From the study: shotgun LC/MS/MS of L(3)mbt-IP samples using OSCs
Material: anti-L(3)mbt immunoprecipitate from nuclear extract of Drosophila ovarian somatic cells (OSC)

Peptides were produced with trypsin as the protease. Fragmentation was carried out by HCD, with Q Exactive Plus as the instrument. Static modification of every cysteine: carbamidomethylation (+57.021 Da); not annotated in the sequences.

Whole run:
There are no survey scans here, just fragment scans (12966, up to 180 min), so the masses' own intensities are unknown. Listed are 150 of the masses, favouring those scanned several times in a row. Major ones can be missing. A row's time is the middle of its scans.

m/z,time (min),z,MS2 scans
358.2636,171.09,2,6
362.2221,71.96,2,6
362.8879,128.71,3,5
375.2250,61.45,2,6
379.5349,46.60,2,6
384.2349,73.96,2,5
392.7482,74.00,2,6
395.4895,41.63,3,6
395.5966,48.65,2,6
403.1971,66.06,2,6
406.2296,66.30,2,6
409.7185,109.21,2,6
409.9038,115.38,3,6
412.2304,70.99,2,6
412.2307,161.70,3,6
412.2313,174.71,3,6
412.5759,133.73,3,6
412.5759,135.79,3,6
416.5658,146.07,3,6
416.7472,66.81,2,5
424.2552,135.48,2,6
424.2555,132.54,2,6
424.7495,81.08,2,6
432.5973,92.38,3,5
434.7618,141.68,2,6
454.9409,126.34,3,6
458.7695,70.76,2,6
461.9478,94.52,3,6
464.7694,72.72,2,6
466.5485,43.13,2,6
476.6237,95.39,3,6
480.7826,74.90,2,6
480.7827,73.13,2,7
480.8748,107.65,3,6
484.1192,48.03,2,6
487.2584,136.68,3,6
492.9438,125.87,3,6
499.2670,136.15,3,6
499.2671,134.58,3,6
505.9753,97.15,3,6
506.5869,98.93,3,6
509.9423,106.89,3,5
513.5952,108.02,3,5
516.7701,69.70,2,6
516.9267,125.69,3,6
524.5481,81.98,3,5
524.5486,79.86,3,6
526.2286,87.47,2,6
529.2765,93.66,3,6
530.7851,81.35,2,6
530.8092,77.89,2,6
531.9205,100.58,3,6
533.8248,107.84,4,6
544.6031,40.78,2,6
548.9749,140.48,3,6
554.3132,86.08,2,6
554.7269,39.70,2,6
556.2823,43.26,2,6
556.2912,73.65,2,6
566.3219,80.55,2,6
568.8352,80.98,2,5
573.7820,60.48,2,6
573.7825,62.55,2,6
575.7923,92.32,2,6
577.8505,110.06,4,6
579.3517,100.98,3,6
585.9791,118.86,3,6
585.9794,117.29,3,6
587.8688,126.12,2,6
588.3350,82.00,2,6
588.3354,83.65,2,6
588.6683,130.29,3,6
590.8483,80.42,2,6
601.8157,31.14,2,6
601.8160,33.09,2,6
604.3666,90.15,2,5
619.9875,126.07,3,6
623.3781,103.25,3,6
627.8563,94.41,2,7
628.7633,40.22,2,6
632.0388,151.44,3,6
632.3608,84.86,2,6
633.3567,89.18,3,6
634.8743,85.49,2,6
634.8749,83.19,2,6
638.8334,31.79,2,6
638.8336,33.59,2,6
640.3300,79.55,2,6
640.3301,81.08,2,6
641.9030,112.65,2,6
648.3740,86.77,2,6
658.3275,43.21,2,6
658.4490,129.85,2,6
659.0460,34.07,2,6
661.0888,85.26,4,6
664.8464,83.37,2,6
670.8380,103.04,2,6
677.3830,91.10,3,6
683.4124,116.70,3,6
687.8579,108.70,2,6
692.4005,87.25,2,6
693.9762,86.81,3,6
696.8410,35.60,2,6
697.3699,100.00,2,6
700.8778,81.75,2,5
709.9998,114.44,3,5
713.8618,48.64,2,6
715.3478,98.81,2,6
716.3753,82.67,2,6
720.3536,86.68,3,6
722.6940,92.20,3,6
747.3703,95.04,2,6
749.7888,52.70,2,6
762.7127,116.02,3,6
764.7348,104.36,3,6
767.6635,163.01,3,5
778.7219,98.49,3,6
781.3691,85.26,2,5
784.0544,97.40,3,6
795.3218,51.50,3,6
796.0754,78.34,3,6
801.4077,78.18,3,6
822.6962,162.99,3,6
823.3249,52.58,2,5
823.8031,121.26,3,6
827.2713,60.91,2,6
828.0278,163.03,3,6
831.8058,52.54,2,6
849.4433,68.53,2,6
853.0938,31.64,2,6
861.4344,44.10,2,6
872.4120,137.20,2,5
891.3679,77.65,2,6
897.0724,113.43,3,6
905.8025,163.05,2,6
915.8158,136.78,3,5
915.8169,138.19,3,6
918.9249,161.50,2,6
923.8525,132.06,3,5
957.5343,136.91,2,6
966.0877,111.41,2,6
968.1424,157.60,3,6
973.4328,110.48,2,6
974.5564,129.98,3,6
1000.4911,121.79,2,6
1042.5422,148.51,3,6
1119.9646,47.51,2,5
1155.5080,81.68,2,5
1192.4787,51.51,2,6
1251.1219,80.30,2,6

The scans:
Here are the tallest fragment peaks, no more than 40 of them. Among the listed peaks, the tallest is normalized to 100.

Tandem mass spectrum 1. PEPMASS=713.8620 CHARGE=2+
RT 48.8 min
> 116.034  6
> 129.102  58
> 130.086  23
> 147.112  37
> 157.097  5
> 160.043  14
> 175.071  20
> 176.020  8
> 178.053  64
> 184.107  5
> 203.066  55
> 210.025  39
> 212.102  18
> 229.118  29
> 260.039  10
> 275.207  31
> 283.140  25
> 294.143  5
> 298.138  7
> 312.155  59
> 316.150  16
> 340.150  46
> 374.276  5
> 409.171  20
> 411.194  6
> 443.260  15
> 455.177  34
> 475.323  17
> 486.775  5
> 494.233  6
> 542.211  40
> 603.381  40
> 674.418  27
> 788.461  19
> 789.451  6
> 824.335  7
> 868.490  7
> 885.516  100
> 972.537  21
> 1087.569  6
Best candidate: [Gln->pyro-Glu]-QDIDSPNAGATVKK
Confidence in the match: confident, 99%
Source protein: Heterogeneous nuclear ribonucleoprotein A1 (Hrb98DE, P07909)
Peaks accounted for:
> 116.034  6 [?]
> 129.102  58 [y1-H2O]
> 130.086  23 [y1-NH3]
> 147.112  37 [y1]
> 157.097  5 [?]
> 160.043  14 [?]
> 175.071  20 [internal DS-CO]
> 176.020  8 [?]
> 178.053  64 [?]
> 184.107  5 [internal PN-CO]
> 203.066  55 [internal DS]
> 210.025  39 [?]
> 212.102  18 [internal PN]
> 229.118  29 [internal DI]
> 260.039  10 [?]
> 275.207  31 [y2]
> 283.140  25 [internal PNA]
> 294.143  5 [?]
> 298.138  7 [internal IDS-H2O]
> 312.155  59 [a3]
> 316.150  16 [internal IDS]
> 340.150  46 [b3]
> 374.276  5 [y3]
> 409.171  20 [?]
> 411.194  6 [?]
> 443.260  15 [y9 2+]
> 455.177  34 [b4]
> 475.323  17 [y4]
> 486.775  5 [y10 2+]
> 494.233  6 [?]
> 542.211  40 [b5]
> 603.381  40 [y6]
> 674.418  27 [y7]
> 788.461  19 [y8]
> 789.451  6 [?]
> 824.335  7 [b8]
> 868.490  7 [y9-NH3]
> 885.516  100 [y9]
> 972.537  21 [y10]
> 1087.569  6 [y11]

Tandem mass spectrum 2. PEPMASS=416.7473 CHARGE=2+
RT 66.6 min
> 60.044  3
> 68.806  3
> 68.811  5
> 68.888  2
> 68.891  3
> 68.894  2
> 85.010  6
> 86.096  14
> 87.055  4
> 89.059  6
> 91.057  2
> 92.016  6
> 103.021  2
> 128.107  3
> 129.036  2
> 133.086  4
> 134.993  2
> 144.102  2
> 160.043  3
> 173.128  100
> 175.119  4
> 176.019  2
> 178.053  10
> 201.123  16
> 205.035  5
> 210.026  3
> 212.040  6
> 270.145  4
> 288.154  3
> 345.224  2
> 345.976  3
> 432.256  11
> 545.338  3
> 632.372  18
Best candidate: SISISVAR
Confidence in the match: confident, 99%
Source protein: Keratin, type II cytoskeletal 1 (KRT1, P04264, Homo sapiens) (or a close relative), a common contaminant
Peaks accounted for:
> 60.044  3 [a1]
> 68.806  3 [?]
> 68.811  5 [?]
> 68.888  2 [?]
> 68.891  3 [?]
> 68.894  2 [?]
> 85.010  6 [?]
> 86.096  14 [immonium L/I]
> 87.055  4 [?]
> 89.059  6 [?]
> 91.057  2 [?]
> 92.016  6 [?]
> 103.021  2 [?]
> 128.107  3 [?]
> 129.036  2 [?]
> 133.086  4 [?]
> 134.993  2 [?]
> 144.102  2 [?]
> 160.043  3 [?]
> 173.128  100 [a2]
> 175.119  4 [y1]
> 176.019  2 [?]
> 178.053  10 [?]
> 201.123  16 [b2]
> 205.035  5 [?]
> 210.026  3 [?]
> 212.040  6 [?]
> 270.145  4 [b3-H2O]
> 288.154  3 [b3]
> 345.224  2 [y3]
> 345.976  3 [?]
> 432.256  11 [y4]
> 545.338  3 [y5]
> 632.372  18 [y6]

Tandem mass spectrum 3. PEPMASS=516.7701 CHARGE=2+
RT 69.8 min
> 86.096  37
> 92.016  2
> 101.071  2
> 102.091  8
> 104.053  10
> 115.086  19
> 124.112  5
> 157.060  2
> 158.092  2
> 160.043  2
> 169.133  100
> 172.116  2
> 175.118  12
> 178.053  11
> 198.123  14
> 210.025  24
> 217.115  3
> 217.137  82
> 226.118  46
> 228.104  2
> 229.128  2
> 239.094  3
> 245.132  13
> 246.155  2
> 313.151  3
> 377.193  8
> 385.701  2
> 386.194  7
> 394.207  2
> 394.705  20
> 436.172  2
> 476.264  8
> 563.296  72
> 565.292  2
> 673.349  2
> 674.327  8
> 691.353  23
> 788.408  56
Best candidate: IMPQSVMAR
Confidence in the match: confident, 99%
Source protein: L(3)mbt interacting protein 1, isoform A (Lint-1, Q9VZ22)
Peaks accounted for:
> 86.096  37 [immonium L/I]
> 92.016  2 [?]
> 101.071  2 [immonium Q]
> 102.091  8 [?]
> 104.053  10 [immonium M]
> 115.086  19 [?]
> 124.112  5 [?]
> 157.060  2 [?]
> 158.092  2 [y1-NH3]
> 160.043  2 [?]
> 169.133  100 [?]
> 172.116  2 [?]
> 175.118  12 [y1]
> 178.053  11 [?]
> 198.123  14 [internal PQ-CO]
> 210.025  24 [?]
> 217.115  3 [?]
> 217.137  82 [a2]
> 226.118  46 [internal PQ]
> 228.104  2 [?]
> 229.128  2 [y2-NH3]
> 239.094  3 [?]
> 245.132  13 [b2]
> 246.155  2 [y2]
> 313.151  3 [internal PQS]
> 377.193  8 [y3]
> 385.701  2 [y7-H2O 2+]
> 386.194  7 [y7-NH3 2+]
> 394.207  2 [?]
> 394.705  20 [y7 2+]
> 436.172  2 [?]
> 476.264  8 [y4]
> 563.296  72 [y5]
> 565.292  2 [?]
> 673.349  2 [y6-H2O]
> 674.327  8 [y6-NH3]
> 691.353  23 [y6]
> 788.408  56 [y7]

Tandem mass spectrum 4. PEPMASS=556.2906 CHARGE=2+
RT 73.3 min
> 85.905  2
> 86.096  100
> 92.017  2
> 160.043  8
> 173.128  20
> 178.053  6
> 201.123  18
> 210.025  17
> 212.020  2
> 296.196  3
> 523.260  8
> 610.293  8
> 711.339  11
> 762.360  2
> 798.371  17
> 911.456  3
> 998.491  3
Best candidate: ISISTSGGSFR
Confidence in the match: confident, 99%
Source protein: Keratin, type II cytoskeletal 5 (KRT5, P13647, Homo sapiens) (or a close relative), a common contaminant
Peaks accounted for:
> 85.905  2 [?]
> 86.096  100 [immonium L/I]
> 92.017  2 [?]
> 160.043  8 [?]
> 173.128  20 [a2]
> 178.053  6 [?]
> 201.123  18 [b2]
> 210.025  17 [?]
> 212.020  2 [?]
> 296.196  3 [b3-H2O]
> 523.260  8 [y5]
> 610.293  8 [y6]
> 711.339  11 [y7]
> 762.360  2 [?]
> 798.371  17 [y8]
> 911.456  3 [y9]
> 998.491  3 [y10]

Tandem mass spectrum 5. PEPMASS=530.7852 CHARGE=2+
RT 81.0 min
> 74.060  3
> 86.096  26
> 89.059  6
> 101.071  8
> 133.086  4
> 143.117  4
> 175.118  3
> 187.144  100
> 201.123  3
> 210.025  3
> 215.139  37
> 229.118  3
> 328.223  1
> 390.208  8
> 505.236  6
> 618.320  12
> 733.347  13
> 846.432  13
Best candidate: TLLDIDNTR
Confidence in the match: confident, 99%
Source protein: Keratin, type I cytoskeletal 9 (KRT9, P35527, Homo sapiens) (or a close relative), a common contaminant
Peaks accounted for:
> 74.060  3 [a1]
> 86.096  26 [immonium L/I]
> 89.059  6 [?]
> 101.071  8 [?]
> 133.086  4 [?]
> 143.117  4 [?]
> 175.118  3 [y1]
> 187.144  100 [a2]
> 201.123  3 [internal LD-CO]
> 210.025  3 [?]
> 215.139  37 [b2]
> 229.118  3 [internal LD]
> 328.223  1 [b3]
> 390.208  8 [y3]
> 505.236  6 [y4]
> 618.320  12 [y5]
> 733.347  13 [y6]
> 846.432  13 [y7]

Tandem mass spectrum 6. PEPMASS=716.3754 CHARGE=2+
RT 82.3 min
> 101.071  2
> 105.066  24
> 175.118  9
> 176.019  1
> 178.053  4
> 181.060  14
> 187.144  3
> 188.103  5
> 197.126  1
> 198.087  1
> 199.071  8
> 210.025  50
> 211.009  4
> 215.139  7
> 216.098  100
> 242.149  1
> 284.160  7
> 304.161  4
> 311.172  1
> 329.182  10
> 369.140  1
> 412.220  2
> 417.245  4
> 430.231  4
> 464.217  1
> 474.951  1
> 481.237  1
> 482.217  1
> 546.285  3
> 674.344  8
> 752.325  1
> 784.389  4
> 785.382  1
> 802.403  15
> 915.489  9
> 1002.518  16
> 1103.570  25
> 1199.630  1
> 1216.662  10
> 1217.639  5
Best candidate: SQITSIQQEIER
Confidence in the match: confident, 99%
Source protein: NHP2-like protein 1 homolog (hoip, Q9U3Z7)
Peaks accounted for:
> 101.071  2 [immonium Q]
> 105.066  24 [?]
> 175.118  9 [y1]
> 176.019  1 [?]
> 178.053  4 [?]
> 181.060  14 [?]
> 187.144  3 [internal IT-CO]
> 188.103  5 [a2]
> 197.126  1 [internal IT-H2O]
> 198.087  1 [b2-H2O]
> 199.071  8 [b2-NH3]
> 210.025  50 [?]
> 211.009  4 [?]
> 215.139  7 [internal IT]
> 216.098  100 [b2]
> 242.149  1 [internal QI]
> 284.160  7 [?]
> 304.161  4 [y2]
> 311.172  1 [b3-H2O]
> 329.182  10 [b3]
> 369.140  1 [?]
> 412.220  2 [b4-H2O]
> 417.245  4 [y3]
> 430.231  4 [b4]
> 464.217  1 [?]
> 474.951  1 [?]
> 481.237  1 [?]
> 482.217  1 [?]
> 546.285  3 [y4]
> 674.344  8 [y5]
> 752.325  1 [?]
> 784.389  4 [y6-H2O]
> 785.382  1 [y6-NH3]
> 802.403  15 [y6]
> 915.489  9 [y7]
> 1002.518  16 [y8]
> 1103.570  25 [y9]
> 1199.630  1 [y10-NH3]
> 1216.662  10 [y10]
> 1217.639  5 [?]

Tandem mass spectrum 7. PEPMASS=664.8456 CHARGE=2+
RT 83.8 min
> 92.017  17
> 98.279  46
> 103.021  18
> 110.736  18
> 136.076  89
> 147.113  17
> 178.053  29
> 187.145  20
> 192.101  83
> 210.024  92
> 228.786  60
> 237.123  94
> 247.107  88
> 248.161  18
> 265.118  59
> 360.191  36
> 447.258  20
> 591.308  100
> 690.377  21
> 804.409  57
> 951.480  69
Best candidate: YTIFNVGSGAATK
Confidence in the match: confident, 99%
Source protein: Translocon-associated protein subunit beta (SsRbeta, Q9VUZ0)
Peaks accounted for:
> 92.017  17 [?]
> 98.279  46 [?]
> 103.021  18 [?]
> 110.736  18 [?]
> 136.076  89 [immonium Y]
> 147.113  17 [y1]
> 178.053  29 [?]
> 187.145  20 [?]
> 192.101  83 [?]
> 210.024  92 [?]
> 228.786  60 [?]
> 237.123  94 [a2]
> 247.107  88 [b2-H2O]
> 248.161  18 [y2]
> 265.118  59 [b2]
> 360.191  36 [b3-H2O]
> 447.258  20 [y5]
> 591.308  100 [y7]
> 690.377  21 [y8]
> 804.409  57 [y9]
> 951.480  69 [y10]

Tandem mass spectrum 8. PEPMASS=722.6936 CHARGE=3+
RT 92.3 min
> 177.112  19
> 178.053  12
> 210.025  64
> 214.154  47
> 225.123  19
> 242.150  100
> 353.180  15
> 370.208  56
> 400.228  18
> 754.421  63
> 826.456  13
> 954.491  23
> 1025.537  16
Best candidate: IQQILDDADEAEAPKEQPR
Confidence in the match: fairly confident, 90%
Source protein: Insulator binding factor 1, isoform A (Ibf1, Q9VHG5)
Peaks accounted for:
> 177.112  19 [?]
> 178.053  12 [?]
> 210.025  64 [?]
> 214.154  47 [a2]
> 225.123  19 [b2-NH3]
> 242.150  100 [b2]
> 353.180  15 [b3-NH3]
> 370.208  56 [b3]
> 400.228  18 [y3]
> 754.421  63 [y6]
> 826.456  13 [?]
> 954.491  23 [y8]
> 1025.537  16 [y9]

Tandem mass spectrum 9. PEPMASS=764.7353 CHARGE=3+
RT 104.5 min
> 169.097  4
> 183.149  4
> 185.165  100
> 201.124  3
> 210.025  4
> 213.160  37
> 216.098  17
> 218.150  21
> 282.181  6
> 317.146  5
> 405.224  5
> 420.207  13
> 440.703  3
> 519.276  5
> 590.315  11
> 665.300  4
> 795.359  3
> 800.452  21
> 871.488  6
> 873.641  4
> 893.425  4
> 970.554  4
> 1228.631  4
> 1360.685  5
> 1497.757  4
Best candidate: IVTNTPAVHMEEVAPLAVSDAK
Confidence in the match: fairly confident, 90%
Source protein: U3 small nucleolar ribonucleoprotein protein MPP10 (Dmel\CG13097, Q9VLK1)
Peaks accounted for:
> 169.097  4 [internal PA]
> 183.149  4 [?]
> 185.165  100 [a2]
> 201.124  3 [y2-NH3]
> 210.025  4 [?]
> 213.160  37 [b2]
> 216.098  17 [internal TN]
> 218.150  21 [y2]
> 282.181  6 [internal APL]
> 317.146  5 [internal TNT]
> 405.224  5 [internal PAVH]
> 420.207  13 [y4]
> 440.703  3 [?]
> 519.276  5 [y5]
> 590.315  11 [y6]
> 665.300  4 [?]
> 795.359  3 [?]
> 800.452  21 [y8]
> 871.488  6 [y9]
> 873.641  4 [?]
> 893.425  4 [?]
> 970.554  4 [y10]
> 1228.631  4 [y12]
> 1360.685  5 [?]
> 1497.757  4 [?]

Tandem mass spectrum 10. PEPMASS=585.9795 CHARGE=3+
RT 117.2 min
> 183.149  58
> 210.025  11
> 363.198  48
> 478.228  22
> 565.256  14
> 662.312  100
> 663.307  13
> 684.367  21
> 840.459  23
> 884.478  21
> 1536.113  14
Best candidate: IGRIEDVTPIPSDSTR
Confidence in the match: fairly confident, 90%
Source protein: Small ribosomal subunit protein uS11A (RpS14a, C0HKA0)
Peaks accounted for:
> 183.149  58 [?]
> 210.025  11 [?]
> 363.198  48 [y3]
> 478.228  22 [y4]
> 565.256  14 [y5]
> 662.312  100 [y6]
> 663.307  13 [?]
> 684.367  21 [b6]
> 840.459  23 [?]
> 884.478  21 [b8]
> 1536.113  14 [?]

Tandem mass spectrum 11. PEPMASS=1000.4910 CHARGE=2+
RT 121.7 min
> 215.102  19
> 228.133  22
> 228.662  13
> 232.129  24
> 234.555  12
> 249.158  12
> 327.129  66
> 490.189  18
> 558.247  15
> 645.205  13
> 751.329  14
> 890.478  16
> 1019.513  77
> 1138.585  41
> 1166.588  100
Best candidate: LTGRDVTFEFPDNYLNV
Confidence in the match: fairly confident, 90%
Source protein: Small ribosomal subunit protein eS7 (RpS7, Q9VA91)
Peaks accounted for:
> 215.102  19 [y2-NH3]
> 228.133  22 [internal LN]
> 228.662  13 [?]
> 232.129  24 [y2]
> 234.555  12 [?]
> 249.158  12 [?]
> 327.129  66 [internal PDN]
> 490.189  18 [?]
> 558.247  15 [?]
> 645.205  13 [?]
> 751.329  14 [?]
> 890.478  16 [b8]
> 1019.513  77 [b9]
> 1138.585  41 [a10]
> 1166.588  100 [b10]

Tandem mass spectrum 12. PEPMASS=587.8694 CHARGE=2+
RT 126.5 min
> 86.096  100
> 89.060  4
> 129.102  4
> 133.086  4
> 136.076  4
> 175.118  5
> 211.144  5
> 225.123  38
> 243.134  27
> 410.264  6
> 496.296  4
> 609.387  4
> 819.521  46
Best candidate: [Acetyl]-SIIPLLHLAR
Confidence in the match: confident, 99%
Source protein: Heat shock protein 27 (Hsp27, P02518)
Peaks accounted for:
> 86.096  100 [immonium L/I]
> 89.060  4 [?]
> 129.102  4 [?]
> 133.086  4 [?]
> 136.076  4 [?]
> 175.118  5 [y1]
> 211.144  5 [internal IP]
> 225.123  38 [b2-H2O]
> 243.134  27 [b2]
> 410.264  6 [y7 2+]
> 496.296  4 [y4]
> 609.387  4 [y5]
> 819.521  46 [y7]

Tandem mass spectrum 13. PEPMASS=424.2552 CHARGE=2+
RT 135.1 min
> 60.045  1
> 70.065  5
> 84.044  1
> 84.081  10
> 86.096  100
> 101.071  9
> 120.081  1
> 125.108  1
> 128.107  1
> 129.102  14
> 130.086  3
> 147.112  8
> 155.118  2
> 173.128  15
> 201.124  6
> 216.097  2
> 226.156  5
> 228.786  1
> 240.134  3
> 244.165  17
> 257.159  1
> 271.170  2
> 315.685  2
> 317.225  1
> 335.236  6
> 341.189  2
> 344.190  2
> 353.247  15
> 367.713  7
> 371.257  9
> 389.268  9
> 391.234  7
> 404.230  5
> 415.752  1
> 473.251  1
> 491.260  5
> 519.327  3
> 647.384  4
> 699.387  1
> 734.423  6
Best candidate: LSQKFPK
Confidence in the match: confident, 99%
Source protein: Albumin (ALB, P02769, Bos taurus), a common contaminant
Peaks accounted for:
> 60.045  1 [immonium S]
> 70.065  5 [immonium P]
> 84.044  1 [immonium Q-NH3]
> 84.081  10 [immonium K-NH3]
> 86.096  100 [immonium L/I]
> 101.071  9 [immonium Q]
> 120.081  1 [immonium F]
> 125.108  1 [?]
> 128.107  1 [?]
> 129.102  14 [y1-H2O]
> 130.086  3 [y1-NH3]
> 147.112  8 [y1]
> 155.118  2 [?]
> 173.128  15 [a2]
> 201.124  6 [b2]
> 216.097  2 [internal SQ]
> 226.156  5 [y2-H2O]
> 228.786  1 [?]
> 240.134  3 [?]
> 244.165  17 [y2]
> 257.159  1 [internal QK]
> 271.170  2 [?]
> 315.685  2 [y5-NH3 2+]
> 317.225  1 [?]
> 335.236  6 [?]
> 341.189  2 [?]
> 344.190  2 [internal SQK]
> 353.247  15 [?]
> 367.713  7 [y6 2+]
> 371.257  9 [?]
> 389.268  9 [?]
> 391.234  7 [y3]
> 404.230  5 [internal QKF]
> 415.752  1 [?]
> 473.251  1 [?]
> 491.260  5 [internal SQKF]
> 519.327  3 [y4]
> 647.384  4 [y5]
> 699.387  1 [?]
> 734.423  6 [y6]

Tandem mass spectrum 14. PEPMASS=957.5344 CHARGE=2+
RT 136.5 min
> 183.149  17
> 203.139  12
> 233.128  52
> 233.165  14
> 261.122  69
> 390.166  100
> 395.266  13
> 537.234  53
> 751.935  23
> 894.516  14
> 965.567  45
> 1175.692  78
Best candidate: KLEEPIALAPIPYEFIA
Confidence in the match: fairly confident, 90%
Source protein: Large ribosomal subunit protein eL21 (RpL21, Q9V9M7)
Peaks accounted for:
> 183.149  17 [?]
> 203.139  12 [y2]
> 233.128  52 [?]
> 233.165  14 [?]
> 261.122  69 [?]
> 390.166  100 [internal PYE]
> 395.266  13 [internal PIAL]
> 537.234  53 [internal PYEF]
> 751.935  23 [?]
> 894.516  14 [b8]
> 965.567  45 [b9]
> 1175.692  78 [b11]

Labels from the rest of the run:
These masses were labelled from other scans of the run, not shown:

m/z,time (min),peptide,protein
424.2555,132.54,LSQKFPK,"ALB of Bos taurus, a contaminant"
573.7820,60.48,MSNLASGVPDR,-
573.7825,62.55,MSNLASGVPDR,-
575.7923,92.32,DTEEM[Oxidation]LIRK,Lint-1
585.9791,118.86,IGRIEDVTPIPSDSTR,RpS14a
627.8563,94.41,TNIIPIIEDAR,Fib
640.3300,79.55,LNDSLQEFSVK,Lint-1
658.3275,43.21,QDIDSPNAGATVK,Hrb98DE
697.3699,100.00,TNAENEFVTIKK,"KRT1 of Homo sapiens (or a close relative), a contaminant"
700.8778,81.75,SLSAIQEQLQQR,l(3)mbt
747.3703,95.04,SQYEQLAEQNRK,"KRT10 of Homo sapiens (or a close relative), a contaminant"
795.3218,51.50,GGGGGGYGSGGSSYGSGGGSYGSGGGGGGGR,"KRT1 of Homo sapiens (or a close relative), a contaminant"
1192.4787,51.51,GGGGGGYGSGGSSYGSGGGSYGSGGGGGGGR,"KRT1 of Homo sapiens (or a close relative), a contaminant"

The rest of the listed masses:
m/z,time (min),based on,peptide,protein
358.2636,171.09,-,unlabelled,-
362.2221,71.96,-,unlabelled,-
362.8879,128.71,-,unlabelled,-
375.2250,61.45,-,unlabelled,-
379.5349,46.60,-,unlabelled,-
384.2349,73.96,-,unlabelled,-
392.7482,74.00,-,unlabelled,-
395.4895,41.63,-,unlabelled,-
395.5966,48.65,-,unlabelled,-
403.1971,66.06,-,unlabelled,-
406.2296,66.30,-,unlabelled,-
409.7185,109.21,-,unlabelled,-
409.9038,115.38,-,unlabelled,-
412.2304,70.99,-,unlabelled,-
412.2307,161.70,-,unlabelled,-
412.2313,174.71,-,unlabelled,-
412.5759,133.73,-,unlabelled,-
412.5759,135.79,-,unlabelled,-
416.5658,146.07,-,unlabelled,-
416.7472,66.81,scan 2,SISISVAR,"KRT1 of Homo sapiens (or a close relative), a contaminant"
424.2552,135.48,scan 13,LSQKFPK,"ALB of Bos taurus, a contaminant"
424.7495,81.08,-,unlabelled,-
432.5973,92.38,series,"probably a PEG-type polymer or detergent, in a series with steps of C2H4O",-
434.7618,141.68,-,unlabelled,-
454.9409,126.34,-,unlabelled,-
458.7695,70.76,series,"probably a PEG-type polymer or detergent, in a series with steps of C2H4O",-
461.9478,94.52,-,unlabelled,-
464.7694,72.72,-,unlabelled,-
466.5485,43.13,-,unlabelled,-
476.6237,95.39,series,"probably a PEG-type polymer or detergent, in a series with steps of C2H4O",-
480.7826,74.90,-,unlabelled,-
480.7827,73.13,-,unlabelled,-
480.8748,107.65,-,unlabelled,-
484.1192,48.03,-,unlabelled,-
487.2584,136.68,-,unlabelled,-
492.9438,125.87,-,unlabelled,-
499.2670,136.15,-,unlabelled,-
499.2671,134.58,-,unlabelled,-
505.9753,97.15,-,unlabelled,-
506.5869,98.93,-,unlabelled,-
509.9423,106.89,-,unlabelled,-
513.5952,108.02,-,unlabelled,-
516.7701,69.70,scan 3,IMPQSVMAR,Lint-1
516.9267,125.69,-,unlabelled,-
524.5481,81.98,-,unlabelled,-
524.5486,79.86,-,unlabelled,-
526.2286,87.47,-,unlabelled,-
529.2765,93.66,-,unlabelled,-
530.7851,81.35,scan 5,TLLDIDNTR,"KRT9 of Homo sapiens (or a close relative), a contaminant"
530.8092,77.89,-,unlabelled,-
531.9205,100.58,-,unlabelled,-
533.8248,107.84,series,"probably a PEG-type polymer or detergent, in a series with steps of C2H4O",-
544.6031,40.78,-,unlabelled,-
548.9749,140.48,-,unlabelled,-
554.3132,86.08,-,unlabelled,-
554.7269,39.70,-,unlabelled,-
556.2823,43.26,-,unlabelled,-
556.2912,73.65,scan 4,ISISTSGGSFR,"KRT5 of Homo sapiens (or a close relative), a contaminant"
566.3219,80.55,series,"probably a PEG-type polymer or detergent, in a series with steps of C2H4O",-
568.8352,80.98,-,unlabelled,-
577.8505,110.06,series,"probably a PEG-type polymer or detergent, in a series with steps of C2H4O",-
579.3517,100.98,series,"probably a PEG-type polymer or detergent, in a series with steps of C2H4O",-
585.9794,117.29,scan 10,IGRIEDVTPIPSDSTR,RpS14a
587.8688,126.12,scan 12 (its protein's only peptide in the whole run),[Acetyl]-SIIPLLHLAR,Hsp27 (rests on one peptide)
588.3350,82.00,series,"probably a PEG-type polymer or detergent, in a series with steps of C2H4O",-
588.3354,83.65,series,"probably a PEG-type polymer or detergent, in a series with steps of C2H4O",-
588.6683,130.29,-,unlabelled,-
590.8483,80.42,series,"probably a PEG-type polymer or detergent, in a series with steps of C2H4O",-
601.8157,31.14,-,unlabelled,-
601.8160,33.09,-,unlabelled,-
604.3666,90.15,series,"probably a PEG-type polymer or detergent, in a series with steps of C2H4O",-
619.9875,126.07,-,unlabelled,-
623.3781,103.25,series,"probably a PEG-type polymer or detergent, in a series with steps of C2H4O",-
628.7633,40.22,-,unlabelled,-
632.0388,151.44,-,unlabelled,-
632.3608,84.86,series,"probably a PEG-type polymer or detergent, in a series with steps of C2H4O",-
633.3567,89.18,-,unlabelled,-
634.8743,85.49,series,"probably a PEG-type polymer or detergent, in a series with steps of C2H4O",-
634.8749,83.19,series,"probably a PEG-type polymer or detergent, in a series with steps of C2H4O",-
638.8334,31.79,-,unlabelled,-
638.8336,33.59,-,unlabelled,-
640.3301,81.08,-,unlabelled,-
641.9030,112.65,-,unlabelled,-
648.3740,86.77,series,"probably a PEG-type polymer or detergent, in a series with steps of C2H4O",-
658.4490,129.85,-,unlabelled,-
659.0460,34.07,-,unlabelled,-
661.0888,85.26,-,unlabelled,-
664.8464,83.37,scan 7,YTIFNVGSGAATK,SsRbeta
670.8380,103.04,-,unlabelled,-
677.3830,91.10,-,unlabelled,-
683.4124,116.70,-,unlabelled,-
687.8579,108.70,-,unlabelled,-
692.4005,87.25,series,"probably a PEG-type polymer or detergent, in a series with steps of C2H4O",-
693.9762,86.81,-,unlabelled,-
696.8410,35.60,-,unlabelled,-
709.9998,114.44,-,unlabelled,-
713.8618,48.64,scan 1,[Gln->pyro-Glu]-QDIDSPNAGATVKK,Hrb98DE
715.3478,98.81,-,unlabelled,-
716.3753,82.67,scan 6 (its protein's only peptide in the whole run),SQITSIQQEIER,hoip (rests on one peptide)
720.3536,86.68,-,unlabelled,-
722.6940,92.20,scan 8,IQQILDDADEAEAPKEQPR,Ibf1
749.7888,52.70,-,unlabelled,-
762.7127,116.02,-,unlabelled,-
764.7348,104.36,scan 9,IVTNTPAVHMEEVAPLAVSDAK,U3 small nucleolar ribonucleoprotein protein MPP10 (Q9VLK1)
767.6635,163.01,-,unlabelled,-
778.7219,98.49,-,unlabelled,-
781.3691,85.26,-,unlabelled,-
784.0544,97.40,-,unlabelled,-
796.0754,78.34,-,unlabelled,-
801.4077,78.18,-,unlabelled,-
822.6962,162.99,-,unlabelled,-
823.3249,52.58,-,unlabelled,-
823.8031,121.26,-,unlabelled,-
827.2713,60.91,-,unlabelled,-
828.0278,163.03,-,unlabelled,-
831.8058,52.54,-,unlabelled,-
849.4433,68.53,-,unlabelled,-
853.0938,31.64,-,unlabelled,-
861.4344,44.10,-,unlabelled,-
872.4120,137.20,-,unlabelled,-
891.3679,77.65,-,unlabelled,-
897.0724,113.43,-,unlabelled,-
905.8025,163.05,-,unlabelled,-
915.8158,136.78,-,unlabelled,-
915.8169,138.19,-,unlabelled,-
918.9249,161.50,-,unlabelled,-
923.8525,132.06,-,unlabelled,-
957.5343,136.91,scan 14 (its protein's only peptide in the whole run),KLEEPIALAPIPYEFIA,RpL21 (rests on one peptide)
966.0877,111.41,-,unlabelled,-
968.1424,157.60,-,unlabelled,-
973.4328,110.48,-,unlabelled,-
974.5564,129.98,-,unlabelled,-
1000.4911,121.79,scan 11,LTGRDVTFEFPDNYLNV,RpS7
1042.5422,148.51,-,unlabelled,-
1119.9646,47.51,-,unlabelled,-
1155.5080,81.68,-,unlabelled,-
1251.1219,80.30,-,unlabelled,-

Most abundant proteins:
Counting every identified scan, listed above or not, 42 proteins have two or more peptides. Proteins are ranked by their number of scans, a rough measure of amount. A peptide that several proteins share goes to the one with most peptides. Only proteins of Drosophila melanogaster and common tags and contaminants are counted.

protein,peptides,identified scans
"Heterogeneous nuclear ribonucleoprotein A1 (Hrb98DE, P07909)",13,345
"Albumin (ALB, P02769, Bos taurus), a common contaminant",4,127
"Keratin, type I cytoskeletal 10 (KRT10, P13645, Homo sapiens), a common contaminant",15,70
"Keratin, type II cytoskeletal 1 (KRT1, P04264, Homo sapiens), a common contaminant",16,60
"rRNA 2'-O-methyltransferase fibrillarin (Fib, Q9W1V3)",9,47
"L(3)mbt interacting protein 1, isoform A (Lint-1, Q9VZ22)",12,44
"Trypsin (P00761, Sus scrofa), a common contaminant",3,36
"Keratin, type I cytoskeletal 9 (KRT9, P35527, Homo sapiens), a common contaminant",8,33
"Tumor-supressor protein (l(3)mbt, O76931)",14,24
"Large ribosomal subunit protein eL22 (RpL22, P50887)",2,17
"EG:100G10.6 protein (Lint-O, O76866)",7,15
"Keratin, type II cytoskeletal 2 epidermal (KRT2, P35908, Homo sapiens), a common contaminant",5,12
"Endoplasmic reticulum chaperone BiP (Hsc70-3, P29844)",5,11
"Small ribosomal subunit protein eS17 (RpS17, P17704)",2,11
"Small ribosomal subunit protein eS1 (RpS3A, P55830)",4,10
"DnaJ homolog shv (shv, Q9VPQ2)",3,9
"ATP synthase subunit beta, mitochondrial (ATPsynbeta, Q05825)",5,8
"Keratin, type II cytoskeletal 5 (KRT5, P13647, Homo sapiens), a common contaminant",5,8
"U3 small nucleolar ribonucleoprotein protein MPP10 (Dmel\CG13097, Q9VLK1)",5,8
"Glucosidase 2 subunit beta (GCS2beta, Q9VJD1)",3,7
"IP17216p (RpL23a, A1A6X4)",3,7
"Translocon-associated protein subunit beta (SsRbeta, Q9VUZ0)",2,7
"Small ribosomal subunit protein uS11A (RpS14a, C0HKA0)",3,6
"Small ribosomal subunit protein uS3 (RpS3, Q06559)",3,6
"39 kDa FK506-binding nuclear protein (Fkbp39, P54397)",2,6
"Large ribosomal subunit protein uL11 (RpL12, Q4V5X9)",2,6
"Eukaryotic translation initiation factor 6 (eIF6, P56538)",3,5
"DNA-binding protein Ets97D (Ets97D, Q04688)",3,5
"Insulator binding factor 1, isoform A (Ibf1, Q9VHG5)",2,5
"Small ribosomal subunit protein uS2 (sta, P38979)",2,4
"Small ribosomal subunit protein eS7 (RpS7, Q9VA91)",2,4
"Keratin, type I cytoskeletal 14 (KRT14, P02533, Homo sapiens), a common contaminant",2,4
"LD21662p (anon-WO0172774.118, Q9VSW7)",3,3
"Protein no-on-transient A (nonA, Q04047)",2,3
"Probable ribosome biogenesis protein RLP24 (RpL24-like, Q9VGN9)",2,3
"Histone deacetylase complex subunit SAP18 (Bin1, Q9VEX9)",2,3
"Protein mago nashi (mago, P49028)",2,3
"DnaJ homolog l(2)tid, mitochondrial (l(2)tid, Q27237)",2,2
"Large ribosomal subunit protein uL14 (RpL23, P48159)",2,2
"Small ribosomal subunit protein uS12 (RpS23, Q8T3U2)",2,2
"Large ribosomal subunit protein uL1 (RpL10Ab, Q9VTP4)",2,2
"LD30467p (M1BP, Q9VHM3)",2,2